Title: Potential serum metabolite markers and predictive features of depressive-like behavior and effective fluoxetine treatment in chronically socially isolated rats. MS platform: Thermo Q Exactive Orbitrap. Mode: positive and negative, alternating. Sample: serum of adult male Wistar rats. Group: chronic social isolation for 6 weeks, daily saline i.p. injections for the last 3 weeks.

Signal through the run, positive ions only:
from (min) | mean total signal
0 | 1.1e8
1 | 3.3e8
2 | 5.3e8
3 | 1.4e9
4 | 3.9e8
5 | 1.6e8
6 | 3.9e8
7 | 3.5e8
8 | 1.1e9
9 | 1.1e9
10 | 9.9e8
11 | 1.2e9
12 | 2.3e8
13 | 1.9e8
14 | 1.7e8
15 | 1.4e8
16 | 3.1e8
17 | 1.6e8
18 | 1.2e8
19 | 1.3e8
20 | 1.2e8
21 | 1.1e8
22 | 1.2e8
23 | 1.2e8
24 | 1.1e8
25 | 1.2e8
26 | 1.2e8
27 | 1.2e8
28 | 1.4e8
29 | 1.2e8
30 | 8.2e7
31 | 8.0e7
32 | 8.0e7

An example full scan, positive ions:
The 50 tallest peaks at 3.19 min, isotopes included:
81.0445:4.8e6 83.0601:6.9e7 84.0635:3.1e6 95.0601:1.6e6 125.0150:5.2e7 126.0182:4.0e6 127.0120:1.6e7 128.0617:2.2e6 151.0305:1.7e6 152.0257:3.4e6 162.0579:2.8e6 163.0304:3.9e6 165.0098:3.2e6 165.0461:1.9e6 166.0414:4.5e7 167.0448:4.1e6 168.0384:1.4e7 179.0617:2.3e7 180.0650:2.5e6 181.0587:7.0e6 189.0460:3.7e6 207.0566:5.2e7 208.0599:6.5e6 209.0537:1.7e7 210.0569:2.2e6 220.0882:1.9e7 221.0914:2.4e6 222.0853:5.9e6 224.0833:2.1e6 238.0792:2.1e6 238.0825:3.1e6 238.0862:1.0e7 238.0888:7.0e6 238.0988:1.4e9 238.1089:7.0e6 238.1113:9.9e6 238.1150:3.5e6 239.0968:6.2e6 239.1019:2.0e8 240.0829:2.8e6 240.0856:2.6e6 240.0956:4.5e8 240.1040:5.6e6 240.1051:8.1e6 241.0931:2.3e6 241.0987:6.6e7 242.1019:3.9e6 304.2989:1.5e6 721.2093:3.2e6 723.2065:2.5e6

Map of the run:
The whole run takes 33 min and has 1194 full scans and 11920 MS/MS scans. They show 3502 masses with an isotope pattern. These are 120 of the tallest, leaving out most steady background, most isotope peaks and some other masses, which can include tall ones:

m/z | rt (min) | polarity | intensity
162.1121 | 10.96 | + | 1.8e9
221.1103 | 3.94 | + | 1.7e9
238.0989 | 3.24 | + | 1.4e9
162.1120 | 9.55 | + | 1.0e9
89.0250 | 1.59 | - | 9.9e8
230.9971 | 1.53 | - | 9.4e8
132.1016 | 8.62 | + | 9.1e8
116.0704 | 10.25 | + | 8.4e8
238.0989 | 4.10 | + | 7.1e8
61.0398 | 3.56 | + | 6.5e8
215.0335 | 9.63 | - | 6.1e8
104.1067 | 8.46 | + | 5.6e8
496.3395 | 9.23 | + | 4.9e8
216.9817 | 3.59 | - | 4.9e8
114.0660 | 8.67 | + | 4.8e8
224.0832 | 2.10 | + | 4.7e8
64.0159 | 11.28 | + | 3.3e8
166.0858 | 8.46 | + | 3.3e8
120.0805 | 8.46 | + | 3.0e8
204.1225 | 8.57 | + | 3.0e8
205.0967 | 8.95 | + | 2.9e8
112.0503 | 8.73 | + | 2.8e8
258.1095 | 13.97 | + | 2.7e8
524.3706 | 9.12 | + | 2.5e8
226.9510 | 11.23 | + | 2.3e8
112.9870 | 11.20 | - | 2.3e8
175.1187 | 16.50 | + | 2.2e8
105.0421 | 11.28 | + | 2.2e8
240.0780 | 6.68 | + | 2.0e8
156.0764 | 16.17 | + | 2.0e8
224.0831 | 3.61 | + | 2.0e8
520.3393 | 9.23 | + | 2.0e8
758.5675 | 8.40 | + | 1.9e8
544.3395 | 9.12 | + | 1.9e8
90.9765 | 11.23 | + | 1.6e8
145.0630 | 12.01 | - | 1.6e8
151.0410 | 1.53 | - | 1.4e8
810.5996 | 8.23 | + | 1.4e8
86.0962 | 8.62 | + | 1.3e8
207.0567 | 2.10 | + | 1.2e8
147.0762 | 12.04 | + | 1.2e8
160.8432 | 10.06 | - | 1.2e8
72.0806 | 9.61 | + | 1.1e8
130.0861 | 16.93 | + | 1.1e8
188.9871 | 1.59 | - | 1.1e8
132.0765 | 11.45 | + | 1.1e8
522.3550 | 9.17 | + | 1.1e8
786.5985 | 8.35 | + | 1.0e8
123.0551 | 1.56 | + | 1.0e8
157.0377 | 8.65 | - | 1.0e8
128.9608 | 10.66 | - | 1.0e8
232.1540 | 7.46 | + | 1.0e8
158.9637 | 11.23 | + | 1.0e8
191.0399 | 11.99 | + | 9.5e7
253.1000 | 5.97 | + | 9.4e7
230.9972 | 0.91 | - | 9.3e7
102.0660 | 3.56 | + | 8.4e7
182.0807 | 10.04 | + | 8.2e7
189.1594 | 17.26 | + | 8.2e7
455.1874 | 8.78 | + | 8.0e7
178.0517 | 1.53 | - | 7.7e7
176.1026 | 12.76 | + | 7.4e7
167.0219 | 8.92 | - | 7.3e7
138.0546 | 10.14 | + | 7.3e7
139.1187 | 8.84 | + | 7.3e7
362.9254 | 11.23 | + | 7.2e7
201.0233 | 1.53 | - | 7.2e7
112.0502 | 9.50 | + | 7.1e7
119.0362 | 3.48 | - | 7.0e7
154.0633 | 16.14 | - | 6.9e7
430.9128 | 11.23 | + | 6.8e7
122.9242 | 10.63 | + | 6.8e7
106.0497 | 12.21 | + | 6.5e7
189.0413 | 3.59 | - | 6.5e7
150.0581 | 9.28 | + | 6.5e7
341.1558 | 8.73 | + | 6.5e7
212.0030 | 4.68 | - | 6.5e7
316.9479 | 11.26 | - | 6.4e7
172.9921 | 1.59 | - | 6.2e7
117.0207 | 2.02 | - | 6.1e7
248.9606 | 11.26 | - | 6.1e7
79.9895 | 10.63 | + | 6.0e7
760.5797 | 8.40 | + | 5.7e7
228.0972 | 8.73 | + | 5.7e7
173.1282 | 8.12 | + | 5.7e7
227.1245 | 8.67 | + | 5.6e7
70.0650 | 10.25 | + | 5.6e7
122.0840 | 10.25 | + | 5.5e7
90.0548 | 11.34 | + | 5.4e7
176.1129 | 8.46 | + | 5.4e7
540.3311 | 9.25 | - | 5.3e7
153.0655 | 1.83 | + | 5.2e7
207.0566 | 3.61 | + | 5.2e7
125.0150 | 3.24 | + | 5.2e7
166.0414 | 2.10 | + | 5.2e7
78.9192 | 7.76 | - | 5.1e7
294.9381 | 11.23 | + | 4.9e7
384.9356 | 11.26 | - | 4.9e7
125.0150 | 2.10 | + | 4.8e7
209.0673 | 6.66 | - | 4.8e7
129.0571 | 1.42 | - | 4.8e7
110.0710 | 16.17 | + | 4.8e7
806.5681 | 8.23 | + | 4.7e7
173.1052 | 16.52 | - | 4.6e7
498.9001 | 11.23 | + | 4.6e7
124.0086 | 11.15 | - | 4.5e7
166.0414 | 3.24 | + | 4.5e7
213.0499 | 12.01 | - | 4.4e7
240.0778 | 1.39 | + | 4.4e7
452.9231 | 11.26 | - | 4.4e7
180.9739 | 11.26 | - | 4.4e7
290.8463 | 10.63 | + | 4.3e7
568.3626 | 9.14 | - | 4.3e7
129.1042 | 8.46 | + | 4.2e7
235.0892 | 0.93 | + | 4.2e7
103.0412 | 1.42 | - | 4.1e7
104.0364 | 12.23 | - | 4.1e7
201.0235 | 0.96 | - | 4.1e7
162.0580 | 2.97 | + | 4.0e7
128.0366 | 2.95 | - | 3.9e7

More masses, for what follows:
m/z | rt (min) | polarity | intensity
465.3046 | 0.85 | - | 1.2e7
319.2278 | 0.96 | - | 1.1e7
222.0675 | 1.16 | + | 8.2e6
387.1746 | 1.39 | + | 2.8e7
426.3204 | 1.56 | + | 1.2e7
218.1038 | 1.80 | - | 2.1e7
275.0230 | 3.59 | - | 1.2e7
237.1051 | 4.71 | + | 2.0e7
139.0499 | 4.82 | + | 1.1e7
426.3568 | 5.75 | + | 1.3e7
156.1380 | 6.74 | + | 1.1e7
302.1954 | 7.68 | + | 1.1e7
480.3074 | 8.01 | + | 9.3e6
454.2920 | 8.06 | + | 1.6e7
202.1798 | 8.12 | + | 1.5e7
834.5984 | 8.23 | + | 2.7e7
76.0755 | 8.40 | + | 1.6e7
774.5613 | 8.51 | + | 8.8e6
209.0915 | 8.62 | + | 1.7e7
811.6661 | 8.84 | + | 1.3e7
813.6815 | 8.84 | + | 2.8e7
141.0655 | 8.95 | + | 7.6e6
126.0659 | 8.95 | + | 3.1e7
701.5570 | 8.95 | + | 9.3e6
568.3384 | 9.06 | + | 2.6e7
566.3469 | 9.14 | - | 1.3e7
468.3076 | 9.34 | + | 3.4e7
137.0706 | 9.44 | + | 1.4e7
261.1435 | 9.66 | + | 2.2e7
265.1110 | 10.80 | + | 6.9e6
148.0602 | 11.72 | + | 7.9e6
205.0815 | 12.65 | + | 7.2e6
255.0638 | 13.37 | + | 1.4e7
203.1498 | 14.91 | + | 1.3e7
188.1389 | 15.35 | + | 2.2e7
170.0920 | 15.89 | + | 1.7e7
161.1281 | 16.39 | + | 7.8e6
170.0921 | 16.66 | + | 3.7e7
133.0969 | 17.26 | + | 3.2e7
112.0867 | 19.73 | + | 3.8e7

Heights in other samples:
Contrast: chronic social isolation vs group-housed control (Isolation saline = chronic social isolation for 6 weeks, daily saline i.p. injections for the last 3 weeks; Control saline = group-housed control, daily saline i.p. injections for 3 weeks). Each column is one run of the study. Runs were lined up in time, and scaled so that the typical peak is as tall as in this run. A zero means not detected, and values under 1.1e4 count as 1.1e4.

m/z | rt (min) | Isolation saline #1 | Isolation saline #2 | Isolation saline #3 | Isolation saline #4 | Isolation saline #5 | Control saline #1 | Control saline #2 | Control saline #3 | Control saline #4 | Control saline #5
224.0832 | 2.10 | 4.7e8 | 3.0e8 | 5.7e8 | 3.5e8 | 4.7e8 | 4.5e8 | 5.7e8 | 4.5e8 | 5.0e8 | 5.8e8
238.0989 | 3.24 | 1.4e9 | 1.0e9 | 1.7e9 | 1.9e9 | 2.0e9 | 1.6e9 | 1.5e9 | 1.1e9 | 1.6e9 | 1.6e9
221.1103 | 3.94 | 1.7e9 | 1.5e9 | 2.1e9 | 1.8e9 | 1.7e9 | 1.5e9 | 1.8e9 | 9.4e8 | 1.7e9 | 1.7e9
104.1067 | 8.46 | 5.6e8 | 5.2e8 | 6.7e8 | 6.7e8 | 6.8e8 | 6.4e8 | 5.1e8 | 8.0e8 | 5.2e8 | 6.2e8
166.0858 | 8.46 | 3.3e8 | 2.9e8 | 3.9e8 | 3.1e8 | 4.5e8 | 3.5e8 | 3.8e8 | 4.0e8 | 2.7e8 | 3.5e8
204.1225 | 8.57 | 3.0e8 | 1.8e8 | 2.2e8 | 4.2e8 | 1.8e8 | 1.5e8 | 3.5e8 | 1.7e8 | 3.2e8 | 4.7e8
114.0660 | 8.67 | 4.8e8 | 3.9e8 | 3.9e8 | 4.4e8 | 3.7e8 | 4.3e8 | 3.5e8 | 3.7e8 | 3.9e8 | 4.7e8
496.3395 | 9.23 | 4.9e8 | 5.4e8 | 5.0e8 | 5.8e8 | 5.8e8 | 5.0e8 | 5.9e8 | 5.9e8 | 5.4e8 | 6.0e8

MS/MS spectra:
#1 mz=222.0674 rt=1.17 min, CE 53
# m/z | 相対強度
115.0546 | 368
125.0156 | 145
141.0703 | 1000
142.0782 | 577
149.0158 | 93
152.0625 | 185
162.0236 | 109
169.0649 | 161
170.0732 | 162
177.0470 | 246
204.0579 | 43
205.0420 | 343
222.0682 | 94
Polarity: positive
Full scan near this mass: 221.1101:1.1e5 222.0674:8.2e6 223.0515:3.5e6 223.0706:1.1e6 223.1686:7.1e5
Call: Mass differences fit NH3 to 205.0420, CH3NO to 177.0470. Assigned ions: 141.0703 C11H9+, 115.0546 C9H7+. [M+H]+ of C12H12ClNO, probably Dehydronorketamine, NC1(c2ccccc2Cl)CCC=CC1=O. Class: Benzene and substituted derivatives.
Candidates for C12H12ClNO [M+H]+, with the chance of each:
- Dehydronorketamine, NC1(c2ccccc2Cl)CCC=CC1=O: 76%
- not listed: 24%

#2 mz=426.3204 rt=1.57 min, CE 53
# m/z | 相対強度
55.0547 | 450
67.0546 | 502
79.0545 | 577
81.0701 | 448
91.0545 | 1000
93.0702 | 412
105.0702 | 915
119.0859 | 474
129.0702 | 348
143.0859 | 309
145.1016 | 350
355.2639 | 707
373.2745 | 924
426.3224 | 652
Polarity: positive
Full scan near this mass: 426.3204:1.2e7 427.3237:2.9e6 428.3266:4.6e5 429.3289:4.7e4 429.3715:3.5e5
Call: Fragment formulas: 373.2745 C24H37O3+, 91.0545 C7H7+. Formula C24H40O5, ion [M+NH4]+. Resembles cholic acid (C12(C)CCC(O)CC1CC(O)C1C2CC(O)C2(C)C(C(C)CCC(=O)O)CCC12) but not peak for peak; possibly an isomer. (Lipids and lipid-like molecules > Steroids and steroid derivatives)

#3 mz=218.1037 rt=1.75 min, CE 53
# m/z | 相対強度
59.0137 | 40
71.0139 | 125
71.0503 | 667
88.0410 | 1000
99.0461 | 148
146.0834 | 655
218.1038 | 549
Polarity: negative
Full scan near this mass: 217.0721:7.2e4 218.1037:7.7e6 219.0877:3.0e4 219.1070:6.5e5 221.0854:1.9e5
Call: Assigned product ions: 146.0834 C6H12NO3-, 99.0461 C5H7O2-, 88.0410 C3H6NO2-, 71.0503 C4H7O-. Putatively pantothenic acid (C9H17NO5, [M-H]-): CC(C)(CO)C(O)C(=O)NCCC(=O)O. Belongs to Organic oxygen compounds / Organooxygen compounds.

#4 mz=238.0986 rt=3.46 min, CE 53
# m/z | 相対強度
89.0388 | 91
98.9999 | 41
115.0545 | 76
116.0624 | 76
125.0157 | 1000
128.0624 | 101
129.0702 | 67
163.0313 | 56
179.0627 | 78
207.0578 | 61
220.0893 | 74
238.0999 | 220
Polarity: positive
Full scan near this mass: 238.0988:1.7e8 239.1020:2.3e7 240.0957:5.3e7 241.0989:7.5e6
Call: Assigned ions: 129.0702 C10H9+, 125.0157 C7H6Cl+, 115.0545 C9H7+, 89.0388 C7H5+. Level 2: Ketamine | C13H16ClNO | [M+H]+ | CNC1(c2ccccc2Cl)CCCCC1=O. Compound class: Benzene and substituted derivatives.

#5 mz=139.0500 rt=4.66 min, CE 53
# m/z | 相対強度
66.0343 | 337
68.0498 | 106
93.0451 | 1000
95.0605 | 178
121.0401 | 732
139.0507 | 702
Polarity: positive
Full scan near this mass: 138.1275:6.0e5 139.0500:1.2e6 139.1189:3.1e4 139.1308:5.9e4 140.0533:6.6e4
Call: Assigned product ions: 121.0401 C6H5N2O+, 95.0605 C5H7N2+, 93.0451 C5H5N2+, 66.0343 C4H4N+. C6H6N2O2, seen as [M+H]+. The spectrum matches Urocanic acid, O=C(O)C=Cc1cnc[nH]1 (MSI level 2). Class: Azoles.

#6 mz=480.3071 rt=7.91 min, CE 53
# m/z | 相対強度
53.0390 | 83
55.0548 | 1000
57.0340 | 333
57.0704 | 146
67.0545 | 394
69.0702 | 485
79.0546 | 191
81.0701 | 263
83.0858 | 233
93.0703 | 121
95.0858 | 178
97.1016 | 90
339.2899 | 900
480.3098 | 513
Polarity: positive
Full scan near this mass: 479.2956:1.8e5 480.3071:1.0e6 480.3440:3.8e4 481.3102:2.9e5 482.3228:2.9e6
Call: Peaks explained: 339.2899 C21H39O3+, 69.0702 C5H9+, 67.0545 C5H7+, 55.0548 C4H7+. [M+H]+ of LPE 18:1, C23H46NO7P (rule-based lipid annotation).

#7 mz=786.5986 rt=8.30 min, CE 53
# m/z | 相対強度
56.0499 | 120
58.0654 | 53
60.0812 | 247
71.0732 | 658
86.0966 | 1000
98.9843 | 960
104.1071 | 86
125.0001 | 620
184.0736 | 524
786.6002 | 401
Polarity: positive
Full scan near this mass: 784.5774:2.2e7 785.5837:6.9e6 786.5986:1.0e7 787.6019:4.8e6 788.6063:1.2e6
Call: Peaks explained: 184.0736 C5H15NO4P+, 125.0001 C2H6O4P+, 98.9843 H4O4P+, 86.0966 C5H12N+. PC 36:2, C44H84NO8P, [M+H]+; phosphatidylcholine by its class-specific fragments.

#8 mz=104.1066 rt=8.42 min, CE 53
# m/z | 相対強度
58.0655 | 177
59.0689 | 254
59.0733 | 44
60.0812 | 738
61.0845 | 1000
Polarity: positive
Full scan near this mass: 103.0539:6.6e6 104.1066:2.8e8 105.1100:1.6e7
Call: Mass differences fit C2H6O to 58.0655. Assigned ions: 60.0812 C3H10N+, 58.0655 C3H8N+. Choline, C[N+](C)(C)CCO; C5H14NO, [M]+. No standard was run. Some main peaks are unassigned, so the spectrum may be mixed.

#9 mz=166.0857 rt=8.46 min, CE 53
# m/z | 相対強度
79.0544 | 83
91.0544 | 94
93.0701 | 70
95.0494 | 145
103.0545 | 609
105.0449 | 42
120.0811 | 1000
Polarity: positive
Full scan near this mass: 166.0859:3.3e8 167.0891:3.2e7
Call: Neutral losses: CH2O2 (formic acid (or H2O + CO)) to 120.0811, C2H5NO2 (glycine) to 91.0544. Marker ions: 120.0811 phenylalanine immonium, 91.0544 benzyl/tropylium. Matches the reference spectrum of Phenylalanine. Formula C9H11NO2, ion [M+H]+, structure NC(Cc1ccccc1)C(=O)O. Class: Carboxylic acids and derivatives.

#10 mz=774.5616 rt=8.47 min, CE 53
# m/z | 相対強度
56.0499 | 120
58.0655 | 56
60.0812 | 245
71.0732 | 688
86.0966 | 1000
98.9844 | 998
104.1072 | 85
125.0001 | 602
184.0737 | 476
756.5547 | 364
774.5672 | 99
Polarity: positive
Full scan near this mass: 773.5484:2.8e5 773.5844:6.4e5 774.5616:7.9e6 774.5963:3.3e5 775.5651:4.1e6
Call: Mass differences fit H2O to 756.5547. Fragment formulas: 184.0737 C5H15NO4P+, 125.0001 C2H6O4P+, 98.9844 H4O4P+, 86.0966 C5H12N+. A weak lead: PC 34:2;O, C42H80NO9P, [M+H]+.

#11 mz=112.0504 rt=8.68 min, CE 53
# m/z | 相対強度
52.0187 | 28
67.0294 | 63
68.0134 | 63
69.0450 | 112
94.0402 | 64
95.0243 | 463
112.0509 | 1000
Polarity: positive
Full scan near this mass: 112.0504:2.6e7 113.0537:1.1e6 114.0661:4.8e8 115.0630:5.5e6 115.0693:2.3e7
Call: Putatively Cytosine (C4H5N3O, [M+H]+): Nc1ccnc(=O)[nH]1. Compound class: Diazines.

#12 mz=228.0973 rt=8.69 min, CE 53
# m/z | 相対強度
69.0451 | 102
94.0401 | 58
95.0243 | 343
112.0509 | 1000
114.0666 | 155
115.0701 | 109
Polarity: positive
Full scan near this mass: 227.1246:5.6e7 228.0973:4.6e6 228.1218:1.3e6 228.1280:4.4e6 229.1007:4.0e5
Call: Assigned ions: 112.0509 C4H6N3O+, 95.0243 C4H3N2O+, 69.0451 C3H5N2+. [M+H]+ of Deoxycytidine (C9H13N3O4); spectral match. OCC1OC(n2ccc(=N)nc2O)CC1O. (Pyrimidine nucleosides)

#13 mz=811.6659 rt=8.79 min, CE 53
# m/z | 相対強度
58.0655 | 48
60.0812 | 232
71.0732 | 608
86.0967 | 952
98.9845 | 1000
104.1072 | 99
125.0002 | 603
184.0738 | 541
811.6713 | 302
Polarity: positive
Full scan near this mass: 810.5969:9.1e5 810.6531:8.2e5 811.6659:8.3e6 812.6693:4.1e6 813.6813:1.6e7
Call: Fragments: 98.9845 H4O4P+, 86.0967 C5H12N+. SM 42:3;O2, C47H91N2O6P, [M+H]+; sphingomyelin by its class-specific fragments.

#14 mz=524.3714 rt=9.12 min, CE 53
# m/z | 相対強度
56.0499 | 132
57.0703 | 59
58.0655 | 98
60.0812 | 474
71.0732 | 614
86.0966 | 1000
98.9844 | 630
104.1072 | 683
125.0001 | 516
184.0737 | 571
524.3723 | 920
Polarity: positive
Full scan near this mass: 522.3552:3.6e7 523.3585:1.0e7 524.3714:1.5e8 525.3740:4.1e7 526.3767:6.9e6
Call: Fragments: 184.0737 C5H15NO4P+, 125.0001 C2H6O4P+, 104.1072 C5H14NO+, 98.9844 H4O4P+, 86.0966 C5H12N+, 60.0812 C3H10N+. Fragments are those of a lysophosphatidylcholine. Mass fits LPC 18:0, C26H54NO7P, as [M+H]+.

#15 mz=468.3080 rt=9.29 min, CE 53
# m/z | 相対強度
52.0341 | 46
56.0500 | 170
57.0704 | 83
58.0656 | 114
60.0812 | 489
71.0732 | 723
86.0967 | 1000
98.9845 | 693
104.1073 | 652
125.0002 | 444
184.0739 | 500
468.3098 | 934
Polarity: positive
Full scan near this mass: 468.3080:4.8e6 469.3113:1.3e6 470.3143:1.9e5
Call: Assigned ions: 104.1073 C5H14NO+, 98.9845 H4O4P+, 86.0967 C5H12N+. Fragments are those of a lysophosphatidylcholine. Mass fits LPC 14:0, C22H46NO7P, as [M+H]+.

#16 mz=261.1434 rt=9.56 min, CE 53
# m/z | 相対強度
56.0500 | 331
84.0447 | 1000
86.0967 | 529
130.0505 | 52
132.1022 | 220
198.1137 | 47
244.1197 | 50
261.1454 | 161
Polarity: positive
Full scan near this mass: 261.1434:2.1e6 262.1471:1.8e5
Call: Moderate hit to gamma-Glutamylleucine, CC(C)CC(NC(=O)CCC(N)C(=O)O)C(=O)O; C11H20N2O5 as [M+H]+. The formula is firmer than the structure. Compound class: Carboxylic acids and derivatives.

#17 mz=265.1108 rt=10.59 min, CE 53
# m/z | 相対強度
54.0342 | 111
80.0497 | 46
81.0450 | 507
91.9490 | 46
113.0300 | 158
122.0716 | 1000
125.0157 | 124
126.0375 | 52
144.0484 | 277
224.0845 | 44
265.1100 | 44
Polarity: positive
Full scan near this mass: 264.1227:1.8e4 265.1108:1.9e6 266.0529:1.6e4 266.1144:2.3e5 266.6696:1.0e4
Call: Fragments: 144.0484 C6H10NOS+, 122.0716 C6H8N3+, 81.0450 C4H5N2+, 54.0342 C3H4N+. Thiamine, C12H17N4OS, [M]+, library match (level 2). SMILES Cc1ncc(C[n+]2csc(CCO)c2C)c(=N)[nH]1. Class: Diazines.

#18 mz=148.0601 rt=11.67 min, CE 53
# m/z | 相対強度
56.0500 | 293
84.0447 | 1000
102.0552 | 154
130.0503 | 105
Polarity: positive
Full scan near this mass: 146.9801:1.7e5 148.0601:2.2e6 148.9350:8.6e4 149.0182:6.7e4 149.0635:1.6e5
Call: Fragments: 84.0447 C4H6NO+, 56.0500 C3H6N+. glutamic acid, NC(CCC(=O)O)C(=O)O; C5H9NO4, [M+H]+. No standard was run. Class: Carboxylic acids and derivatives.
Candidates for C5H9NO4 [M+H]+, with the chance of each:
- glutamic acid, NC(CCC(=O)O)C(=O)O: 92%
- not listed: 8%

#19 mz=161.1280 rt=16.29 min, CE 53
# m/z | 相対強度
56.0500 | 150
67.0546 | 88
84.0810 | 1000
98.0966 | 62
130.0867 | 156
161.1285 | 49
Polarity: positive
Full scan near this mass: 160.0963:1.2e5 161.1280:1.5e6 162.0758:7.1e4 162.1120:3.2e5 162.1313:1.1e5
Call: Peaks explained: 130.0867 C6H12NO2+, 84.0810 C5H10N+, 56.0500 C3H6N+. Level 2: N-Methyllysine | C7H16N2O2 | [M+H]+ | CNCCCCC(N)C(=O)O. (Carboxylic acids and derivatives)

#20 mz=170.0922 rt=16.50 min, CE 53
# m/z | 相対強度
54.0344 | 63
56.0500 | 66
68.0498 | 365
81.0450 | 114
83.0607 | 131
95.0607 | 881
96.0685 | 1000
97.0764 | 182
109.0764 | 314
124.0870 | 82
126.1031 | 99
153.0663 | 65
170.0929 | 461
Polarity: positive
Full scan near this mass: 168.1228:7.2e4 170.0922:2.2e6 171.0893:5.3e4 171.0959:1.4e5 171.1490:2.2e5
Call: Neutral losses: C2H5NO2 (glycine) to 95.0607. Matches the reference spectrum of 3-methylhistidine. Formula C7H11N3O2, ion [M+H]+, structure Cn1cncc1CC(N)C(=O)O. Ambiguous: 1-Methyl-L-histidine (Cn1cnc(CC(N)C(=O)O)c1) fits too. Compound class: Organic acids and derivatives > Carboxylic acids and derivatives.

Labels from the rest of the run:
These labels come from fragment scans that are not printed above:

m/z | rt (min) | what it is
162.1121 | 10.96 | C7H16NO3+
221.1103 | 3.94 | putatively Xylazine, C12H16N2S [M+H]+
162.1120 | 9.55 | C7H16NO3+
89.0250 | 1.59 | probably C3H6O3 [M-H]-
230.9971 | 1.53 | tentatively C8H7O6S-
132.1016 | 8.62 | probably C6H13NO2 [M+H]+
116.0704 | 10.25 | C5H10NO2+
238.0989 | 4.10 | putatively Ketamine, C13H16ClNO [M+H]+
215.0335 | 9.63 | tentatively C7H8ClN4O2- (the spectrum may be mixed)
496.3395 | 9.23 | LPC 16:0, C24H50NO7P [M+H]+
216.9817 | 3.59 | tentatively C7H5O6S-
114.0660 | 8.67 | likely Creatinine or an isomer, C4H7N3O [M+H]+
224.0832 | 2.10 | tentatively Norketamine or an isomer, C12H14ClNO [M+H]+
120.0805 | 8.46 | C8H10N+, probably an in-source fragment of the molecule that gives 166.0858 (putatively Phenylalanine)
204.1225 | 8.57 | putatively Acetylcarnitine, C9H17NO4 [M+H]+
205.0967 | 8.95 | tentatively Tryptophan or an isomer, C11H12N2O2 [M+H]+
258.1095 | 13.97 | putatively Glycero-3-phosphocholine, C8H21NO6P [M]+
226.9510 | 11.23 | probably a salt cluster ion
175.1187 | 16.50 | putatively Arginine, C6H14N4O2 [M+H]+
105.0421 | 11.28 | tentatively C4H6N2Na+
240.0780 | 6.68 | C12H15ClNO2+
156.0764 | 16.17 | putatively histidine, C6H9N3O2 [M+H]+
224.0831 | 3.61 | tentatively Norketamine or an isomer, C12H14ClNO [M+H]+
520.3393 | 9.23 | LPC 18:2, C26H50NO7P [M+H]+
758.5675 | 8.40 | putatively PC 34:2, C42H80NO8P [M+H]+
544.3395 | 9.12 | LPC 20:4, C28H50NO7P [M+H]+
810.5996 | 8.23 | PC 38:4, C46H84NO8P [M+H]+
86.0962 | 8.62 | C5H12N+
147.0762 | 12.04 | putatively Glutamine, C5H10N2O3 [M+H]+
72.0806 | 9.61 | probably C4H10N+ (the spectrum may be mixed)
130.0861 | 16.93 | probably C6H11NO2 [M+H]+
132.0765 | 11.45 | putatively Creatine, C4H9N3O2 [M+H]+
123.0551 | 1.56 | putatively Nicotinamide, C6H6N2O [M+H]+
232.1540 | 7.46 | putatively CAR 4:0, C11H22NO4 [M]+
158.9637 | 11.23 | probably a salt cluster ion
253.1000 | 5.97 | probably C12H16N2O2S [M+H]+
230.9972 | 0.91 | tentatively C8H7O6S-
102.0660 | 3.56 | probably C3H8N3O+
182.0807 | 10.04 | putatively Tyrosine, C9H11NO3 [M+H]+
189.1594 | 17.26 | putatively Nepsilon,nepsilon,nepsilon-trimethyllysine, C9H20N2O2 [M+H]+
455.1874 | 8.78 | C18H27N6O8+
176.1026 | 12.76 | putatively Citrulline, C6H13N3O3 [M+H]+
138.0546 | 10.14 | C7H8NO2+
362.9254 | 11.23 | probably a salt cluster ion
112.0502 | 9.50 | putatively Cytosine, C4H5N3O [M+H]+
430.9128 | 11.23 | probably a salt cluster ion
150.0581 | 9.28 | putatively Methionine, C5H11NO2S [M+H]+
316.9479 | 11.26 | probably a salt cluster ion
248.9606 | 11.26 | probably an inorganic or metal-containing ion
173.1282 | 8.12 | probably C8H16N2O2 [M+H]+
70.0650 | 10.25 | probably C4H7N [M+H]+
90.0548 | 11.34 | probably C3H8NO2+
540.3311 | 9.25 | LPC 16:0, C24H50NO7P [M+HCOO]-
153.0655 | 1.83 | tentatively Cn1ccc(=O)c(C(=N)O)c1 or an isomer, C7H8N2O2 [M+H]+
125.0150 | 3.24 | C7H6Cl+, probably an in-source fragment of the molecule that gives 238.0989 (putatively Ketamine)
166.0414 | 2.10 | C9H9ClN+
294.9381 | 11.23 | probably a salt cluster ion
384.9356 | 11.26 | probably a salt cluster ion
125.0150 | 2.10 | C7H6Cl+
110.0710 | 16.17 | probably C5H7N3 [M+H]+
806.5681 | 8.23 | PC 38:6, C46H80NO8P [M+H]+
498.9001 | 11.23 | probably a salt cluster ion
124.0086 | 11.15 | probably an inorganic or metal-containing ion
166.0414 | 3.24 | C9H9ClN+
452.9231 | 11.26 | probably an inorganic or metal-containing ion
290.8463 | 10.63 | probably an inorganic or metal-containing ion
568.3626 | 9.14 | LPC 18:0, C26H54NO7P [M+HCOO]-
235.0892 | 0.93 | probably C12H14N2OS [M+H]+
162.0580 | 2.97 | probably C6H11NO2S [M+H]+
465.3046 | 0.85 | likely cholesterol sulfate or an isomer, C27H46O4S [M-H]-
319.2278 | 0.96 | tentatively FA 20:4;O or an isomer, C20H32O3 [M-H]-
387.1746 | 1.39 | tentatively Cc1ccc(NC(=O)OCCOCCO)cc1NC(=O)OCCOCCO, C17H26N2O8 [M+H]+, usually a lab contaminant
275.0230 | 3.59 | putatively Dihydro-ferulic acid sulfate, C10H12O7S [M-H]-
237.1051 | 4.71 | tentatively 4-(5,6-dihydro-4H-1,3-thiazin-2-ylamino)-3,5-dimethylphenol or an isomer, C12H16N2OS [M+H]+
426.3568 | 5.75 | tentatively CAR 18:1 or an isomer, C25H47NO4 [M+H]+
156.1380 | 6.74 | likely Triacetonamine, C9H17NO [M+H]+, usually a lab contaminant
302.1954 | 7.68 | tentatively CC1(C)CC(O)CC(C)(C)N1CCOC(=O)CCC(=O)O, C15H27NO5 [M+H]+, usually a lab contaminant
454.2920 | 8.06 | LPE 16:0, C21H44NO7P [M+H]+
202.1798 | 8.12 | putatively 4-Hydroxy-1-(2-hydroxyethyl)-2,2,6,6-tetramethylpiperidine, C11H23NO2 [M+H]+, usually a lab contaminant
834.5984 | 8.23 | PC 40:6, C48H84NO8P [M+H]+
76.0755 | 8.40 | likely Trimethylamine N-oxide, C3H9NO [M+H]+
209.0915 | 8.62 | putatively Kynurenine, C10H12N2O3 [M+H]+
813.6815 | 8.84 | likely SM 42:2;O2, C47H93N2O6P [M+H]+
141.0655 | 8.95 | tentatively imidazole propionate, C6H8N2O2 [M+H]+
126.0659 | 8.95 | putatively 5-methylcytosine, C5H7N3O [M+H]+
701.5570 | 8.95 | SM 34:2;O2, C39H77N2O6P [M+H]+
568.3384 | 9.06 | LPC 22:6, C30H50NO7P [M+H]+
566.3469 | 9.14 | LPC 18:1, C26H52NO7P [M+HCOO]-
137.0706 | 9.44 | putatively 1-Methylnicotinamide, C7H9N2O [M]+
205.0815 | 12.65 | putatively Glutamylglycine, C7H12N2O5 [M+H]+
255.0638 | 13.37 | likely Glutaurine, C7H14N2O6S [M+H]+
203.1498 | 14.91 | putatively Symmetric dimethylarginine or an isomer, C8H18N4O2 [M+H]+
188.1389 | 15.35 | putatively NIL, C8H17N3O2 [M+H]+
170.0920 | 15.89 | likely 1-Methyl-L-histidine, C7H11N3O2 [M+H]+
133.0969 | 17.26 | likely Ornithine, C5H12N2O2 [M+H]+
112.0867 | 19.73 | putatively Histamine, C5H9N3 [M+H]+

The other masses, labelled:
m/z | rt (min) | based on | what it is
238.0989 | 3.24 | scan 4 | putatively Ketamine, C13H16ClNO [M+H]+
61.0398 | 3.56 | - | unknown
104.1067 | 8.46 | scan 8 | likely Choline, C5H14NO [M]+ (the spectrum may be mixed)
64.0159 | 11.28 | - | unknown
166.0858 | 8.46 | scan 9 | putatively Phenylalanine, C9H11NO2 [M+H]+
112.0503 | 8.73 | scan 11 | putatively Cytosine, C4H5N3O [M+H]+
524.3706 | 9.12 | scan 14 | LPC 18:0, C26H54NO7P [M+H]+
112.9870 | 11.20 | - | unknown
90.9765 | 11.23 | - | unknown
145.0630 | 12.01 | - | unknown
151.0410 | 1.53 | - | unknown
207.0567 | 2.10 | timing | probably [M+H-NH3]+ of the molecule that gives 224.0832 (tentatively Norketamine or an isomer)
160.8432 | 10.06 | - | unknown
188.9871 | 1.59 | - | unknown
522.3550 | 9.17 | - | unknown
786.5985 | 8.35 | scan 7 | PC 36:2, C44H84NO8P [M+H]+
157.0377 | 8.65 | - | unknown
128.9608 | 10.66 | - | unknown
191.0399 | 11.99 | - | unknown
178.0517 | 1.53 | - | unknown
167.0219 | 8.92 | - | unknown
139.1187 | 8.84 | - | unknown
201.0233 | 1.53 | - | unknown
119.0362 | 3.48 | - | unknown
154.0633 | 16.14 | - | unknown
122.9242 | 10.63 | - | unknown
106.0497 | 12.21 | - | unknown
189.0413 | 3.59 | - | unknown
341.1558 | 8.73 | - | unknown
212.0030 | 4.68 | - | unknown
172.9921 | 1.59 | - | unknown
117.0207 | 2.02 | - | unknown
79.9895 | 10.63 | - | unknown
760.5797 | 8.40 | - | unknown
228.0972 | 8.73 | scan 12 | putatively Deoxycytidine, C9H13N3O4 [M+H]+
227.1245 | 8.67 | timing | probably [2M+H]+ of the molecule that gives 114.0660 (likely Creatinine or an isomer)
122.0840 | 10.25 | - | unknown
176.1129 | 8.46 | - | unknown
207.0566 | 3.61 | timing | probably [M+H-NH3]+ of the molecule that gives 224.0831 (tentatively Norketamine or an isomer)
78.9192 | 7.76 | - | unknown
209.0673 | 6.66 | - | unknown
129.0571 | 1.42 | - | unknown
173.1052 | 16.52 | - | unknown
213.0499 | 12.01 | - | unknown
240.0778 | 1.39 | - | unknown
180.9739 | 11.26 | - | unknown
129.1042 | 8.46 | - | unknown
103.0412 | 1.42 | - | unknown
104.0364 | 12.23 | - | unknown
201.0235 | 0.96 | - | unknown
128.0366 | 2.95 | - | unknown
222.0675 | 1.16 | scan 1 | likely Dehydronorketamine, C12H12ClNO [M+H]+
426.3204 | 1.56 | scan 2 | tentatively cholic acid or an isomer, C24H40O5 [M+NH4]+
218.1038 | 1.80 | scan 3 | putatively pantothenic acid, C9H17NO5 [M-H]-
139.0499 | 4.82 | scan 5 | putatively Urocanic acid, C6H6N2O2 [M+H]+
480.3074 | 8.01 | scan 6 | LPE 18:1, C23H46NO7P [M+H]+
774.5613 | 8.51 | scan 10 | tentatively PC 34:2;O, C42H80NO9P [M+H]+
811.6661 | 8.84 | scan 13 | SM 42:3;O2, C47H91N2O6P [M+H]+
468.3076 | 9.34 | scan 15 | LPC 14:0, C22H46NO7P [M+H]+
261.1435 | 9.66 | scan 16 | tentatively gamma-Glutamylleucine or an isomer, C11H20N2O5 [M+H]+
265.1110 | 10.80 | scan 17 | putatively Thiamine, C12H17N4OS [M]+
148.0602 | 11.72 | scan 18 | glutamic acid, C5H9NO4 [M+H]+
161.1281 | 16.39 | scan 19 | putatively N-Methyllysine, C7H16N2O2 [M+H]+
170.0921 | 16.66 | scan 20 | putatively 3-methylhistidine or an isomer, C7H11N3O2 [M+H]+

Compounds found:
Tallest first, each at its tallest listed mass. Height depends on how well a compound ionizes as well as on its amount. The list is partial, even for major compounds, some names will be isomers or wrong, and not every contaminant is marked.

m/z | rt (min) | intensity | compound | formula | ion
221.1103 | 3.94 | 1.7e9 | putatively Xylazine | C12H16N2S | [M+H]+
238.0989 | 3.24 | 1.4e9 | putatively Ketamine | C13H16ClNO | [M+H]+
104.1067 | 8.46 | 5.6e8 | likely Choline (the spectrum may be mixed) | C5H14NO | [M]+
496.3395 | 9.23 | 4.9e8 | LPC 16:0 | C24H50NO7P | [M+H]+
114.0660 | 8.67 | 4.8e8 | likely Creatinine or an isomer | C4H7N3O | [M+H]+
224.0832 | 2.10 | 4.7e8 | tentatively Norketamine or an isomer | C12H14ClNO | [M+H]+
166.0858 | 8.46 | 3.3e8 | putatively Phenylalanine | C9H11NO2 | [M+H]+
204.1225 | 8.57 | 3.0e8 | putatively Acetylcarnitine | C9H17NO4 | [M+H]+
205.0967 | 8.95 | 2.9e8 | tentatively Tryptophan or an isomer | C11H12N2O2 | [M+H]+
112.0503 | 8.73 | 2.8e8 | putatively Cytosine | C4H5N3O | [M+H]+
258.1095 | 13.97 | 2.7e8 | putatively Glycero-3-phosphocholine | C8H21NO6P | [M]+
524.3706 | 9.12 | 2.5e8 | LPC 18:0 | C26H54NO7P | [M+H]+
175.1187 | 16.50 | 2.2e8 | putatively Arginine | C6H14N4O2 | [M+H]+
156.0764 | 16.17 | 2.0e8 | putatively histidine | C6H9N3O2 | [M+H]+
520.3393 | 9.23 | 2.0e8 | LPC 18:2 | C26H50NO7P | [M+H]+
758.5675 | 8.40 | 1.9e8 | putatively PC 34:2 | C42H80NO8P | [M+H]+
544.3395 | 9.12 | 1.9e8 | LPC 20:4 | C28H50NO7P | [M+H]+
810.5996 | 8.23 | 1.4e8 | PC 38:4 | C46H84NO8P | [M+H]+
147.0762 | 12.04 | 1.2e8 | putatively Glutamine | C5H10N2O3 | [M+H]+
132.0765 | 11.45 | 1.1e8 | putatively Creatine | C4H9N3O2 | [M+H]+
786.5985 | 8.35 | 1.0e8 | PC 36:2 | C44H84NO8P | [M+H]+
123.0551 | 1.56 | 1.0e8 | putatively Nicotinamide | C6H6N2O | [M+H]+
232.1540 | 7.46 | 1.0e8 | putatively CAR 4:0 | C11H22NO4 | [M]+
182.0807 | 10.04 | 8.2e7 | putatively Tyrosine | C9H11NO3 | [M+H]+
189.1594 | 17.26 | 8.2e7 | putatively Nepsilon,nepsilon,nepsilon-trimethyllysine | C9H20N2O2 | [M+H]+
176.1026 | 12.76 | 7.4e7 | putatively Citrulline | C6H13N3O3 | [M+H]+
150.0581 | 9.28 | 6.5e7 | putatively Methionine | C5H11NO2S | [M+H]+
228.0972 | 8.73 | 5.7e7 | putatively Deoxycytidine | C9H13N3O4 | [M+H]+
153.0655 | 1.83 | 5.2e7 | tentatively Cn1ccc(=O)c(C(=N)O)c1 or an isomer | C7H8N2O2 | [M+H]+
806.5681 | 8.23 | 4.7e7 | PC 38:6 | C46H80NO8P | [M+H]+
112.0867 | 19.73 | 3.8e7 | putatively Histamine | C5H9N3 | [M+H]+
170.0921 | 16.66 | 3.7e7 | putatively 3-methylhistidine or an isomer | C7H11N3O2 | [M+H]+
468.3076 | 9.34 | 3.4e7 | LPC 14:0 | C22H46NO7P | [M+H]+
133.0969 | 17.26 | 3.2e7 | likely Ornithine | C5H12N2O2 | [M+H]+
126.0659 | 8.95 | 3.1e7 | putatively 5-methylcytosine | C5H7N3O | [M+H]+
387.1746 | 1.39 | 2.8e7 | tentatively Cc1ccc(NC(=O)OCCOCCO)cc1NC(=O)OCCOCCO, usually a lab contaminant | C17H26N2O8 | [M+H]+
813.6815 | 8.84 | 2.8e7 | likely SM 42:2;O2 | C47H93N2O6P | [M+H]+
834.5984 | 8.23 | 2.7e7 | PC 40:6 | C48H84NO8P | [M+H]+
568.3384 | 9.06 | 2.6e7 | LPC 22:6 | C30H50NO7P | [M+H]+
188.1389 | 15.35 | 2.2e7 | putatively NIL | C8H17N3O2 | [M+H]+
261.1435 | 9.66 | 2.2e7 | tentatively gamma-Glutamylleucine or an isomer | C11H20N2O5 | [M+H]+
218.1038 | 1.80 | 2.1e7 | putatively pantothenic acid | C9H17NO5 | [M-H]-
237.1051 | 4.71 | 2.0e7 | tentatively 4-(5,6-dihydro-4H-1,3-thiazin-2-ylamino)-3,5-dimethylphenol or an isomer | C12H16N2OS | [M+H]+
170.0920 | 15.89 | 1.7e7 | likely 1-Methyl-L-histidine | C7H11N3O2 | [M+H]+
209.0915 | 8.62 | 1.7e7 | putatively Kynurenine | C10H12N2O3 | [M+H]+
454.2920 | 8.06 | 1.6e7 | LPE 16:0 | C21H44NO7P | [M+H]+
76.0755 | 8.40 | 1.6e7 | likely Trimethylamine N-oxide | C3H9NO | [M+H]+
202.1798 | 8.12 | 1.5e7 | putatively 4-Hydroxy-1-(2-hydroxyethyl)-2,2,6,6-tetramethylpiperidine, usually a lab contaminant | C11H23NO2 | [M+H]+
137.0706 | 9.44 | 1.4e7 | putatively 1-Methylnicotinamide | C7H9N2O | [M]+
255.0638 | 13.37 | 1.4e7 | likely Glutaurine | C7H14N2O6S | [M+H]+
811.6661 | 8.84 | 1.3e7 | SM 42:3;O2 | C47H91N2O6P | [M+H]+
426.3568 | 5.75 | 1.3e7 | tentatively CAR 18:1 or an isomer | C25H47NO4 | [M+H]+
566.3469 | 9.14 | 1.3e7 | LPC 18:1 | C26H52NO7P | [M+HCOO]-
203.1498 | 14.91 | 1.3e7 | putatively Symmetric dimethylarginine or an isomer | C8H18N4O2 | [M+H]+
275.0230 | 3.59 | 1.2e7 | putatively Dihydro-ferulic acid sulfate | C10H12O7S | [M-H]-
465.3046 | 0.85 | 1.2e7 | likely cholesterol sulfate or an isomer | C27H46O4S | [M-H]-
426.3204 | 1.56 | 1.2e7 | tentatively cholic acid or an isomer | C24H40O5 | [M+NH4]+
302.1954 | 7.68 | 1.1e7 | tentatively CC1(C)CC(O)CC(C)(C)N1CCOC(=O)CCC(=O)O, usually a lab contaminant | C15H27NO5 | [M+H]+
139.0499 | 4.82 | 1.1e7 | putatively Urocanic acid | C6H6N2O2 | [M+H]+
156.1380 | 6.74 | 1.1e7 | likely Triacetonamine, usually a lab contaminant | C9H17NO | [M+H]+
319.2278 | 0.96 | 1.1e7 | tentatively FA 20:4;O or an isomer | C20H32O3 | [M-H]-
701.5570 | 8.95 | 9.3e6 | SM 34:2;O2 | C39H77N2O6P | [M+H]+
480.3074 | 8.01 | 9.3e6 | LPE 18:1 | C23H46NO7P | [M+H]+
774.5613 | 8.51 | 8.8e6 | tentatively PC 34:2;O | C42H80NO9P | [M+H]+
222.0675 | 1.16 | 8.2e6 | likely Dehydronorketamine | C12H12ClNO | [M+H]+
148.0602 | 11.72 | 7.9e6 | glutamic acid | C5H9NO4 | [M+H]+
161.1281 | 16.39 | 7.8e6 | putatively N-Methyllysine | C7H16N2O2 | [M+H]+
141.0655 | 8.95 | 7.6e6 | tentatively imidazole propionate | C6H8N2O2 | [M+H]+
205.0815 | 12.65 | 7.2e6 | putatively Glutamylglycine | C7H12N2O5 | [M+H]+
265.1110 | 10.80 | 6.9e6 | putatively Thiamine | C12H17N4OS | [M]+

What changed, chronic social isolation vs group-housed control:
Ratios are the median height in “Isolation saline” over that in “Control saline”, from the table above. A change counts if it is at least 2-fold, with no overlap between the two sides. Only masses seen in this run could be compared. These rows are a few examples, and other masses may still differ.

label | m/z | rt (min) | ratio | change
likely Choline, C5H14NO [M]+ (the spectrum may be mixed) | 104.1067 | 8.46 | 1.1 | no clear difference
putatively Ketamine, C13H16ClNO [M+H]+ | 238.0989 | 3.24 | 1.1 | no clear difference
putatively Xylazine, C12H16N2S [M+H]+ | 221.1103 | 3.94 | 1 | no clear difference
likely Creatinine or an isomer, C4H7N3O [M+H]+ | 114.0660 | 8.67 | 1 | no clear difference
putatively Phenylalanine, C9H11NO2 [M+H]+ | 166.0858 | 8.46 | 0.94 | no clear difference
tentatively Norketamine or an isomer, C12H14ClNO [M+H]+ | 224.0832 | 2.10 | 0.94 | no clear difference
LPC 16:0, C24H50NO7P [M+H]+ | 496.3395 | 9.23 | 0.92 | no clear difference
putatively Acetylcarnitine, C9H17NO4 [M+H]+ | 204.1225 | 8.57 | 0.69 | no clear difference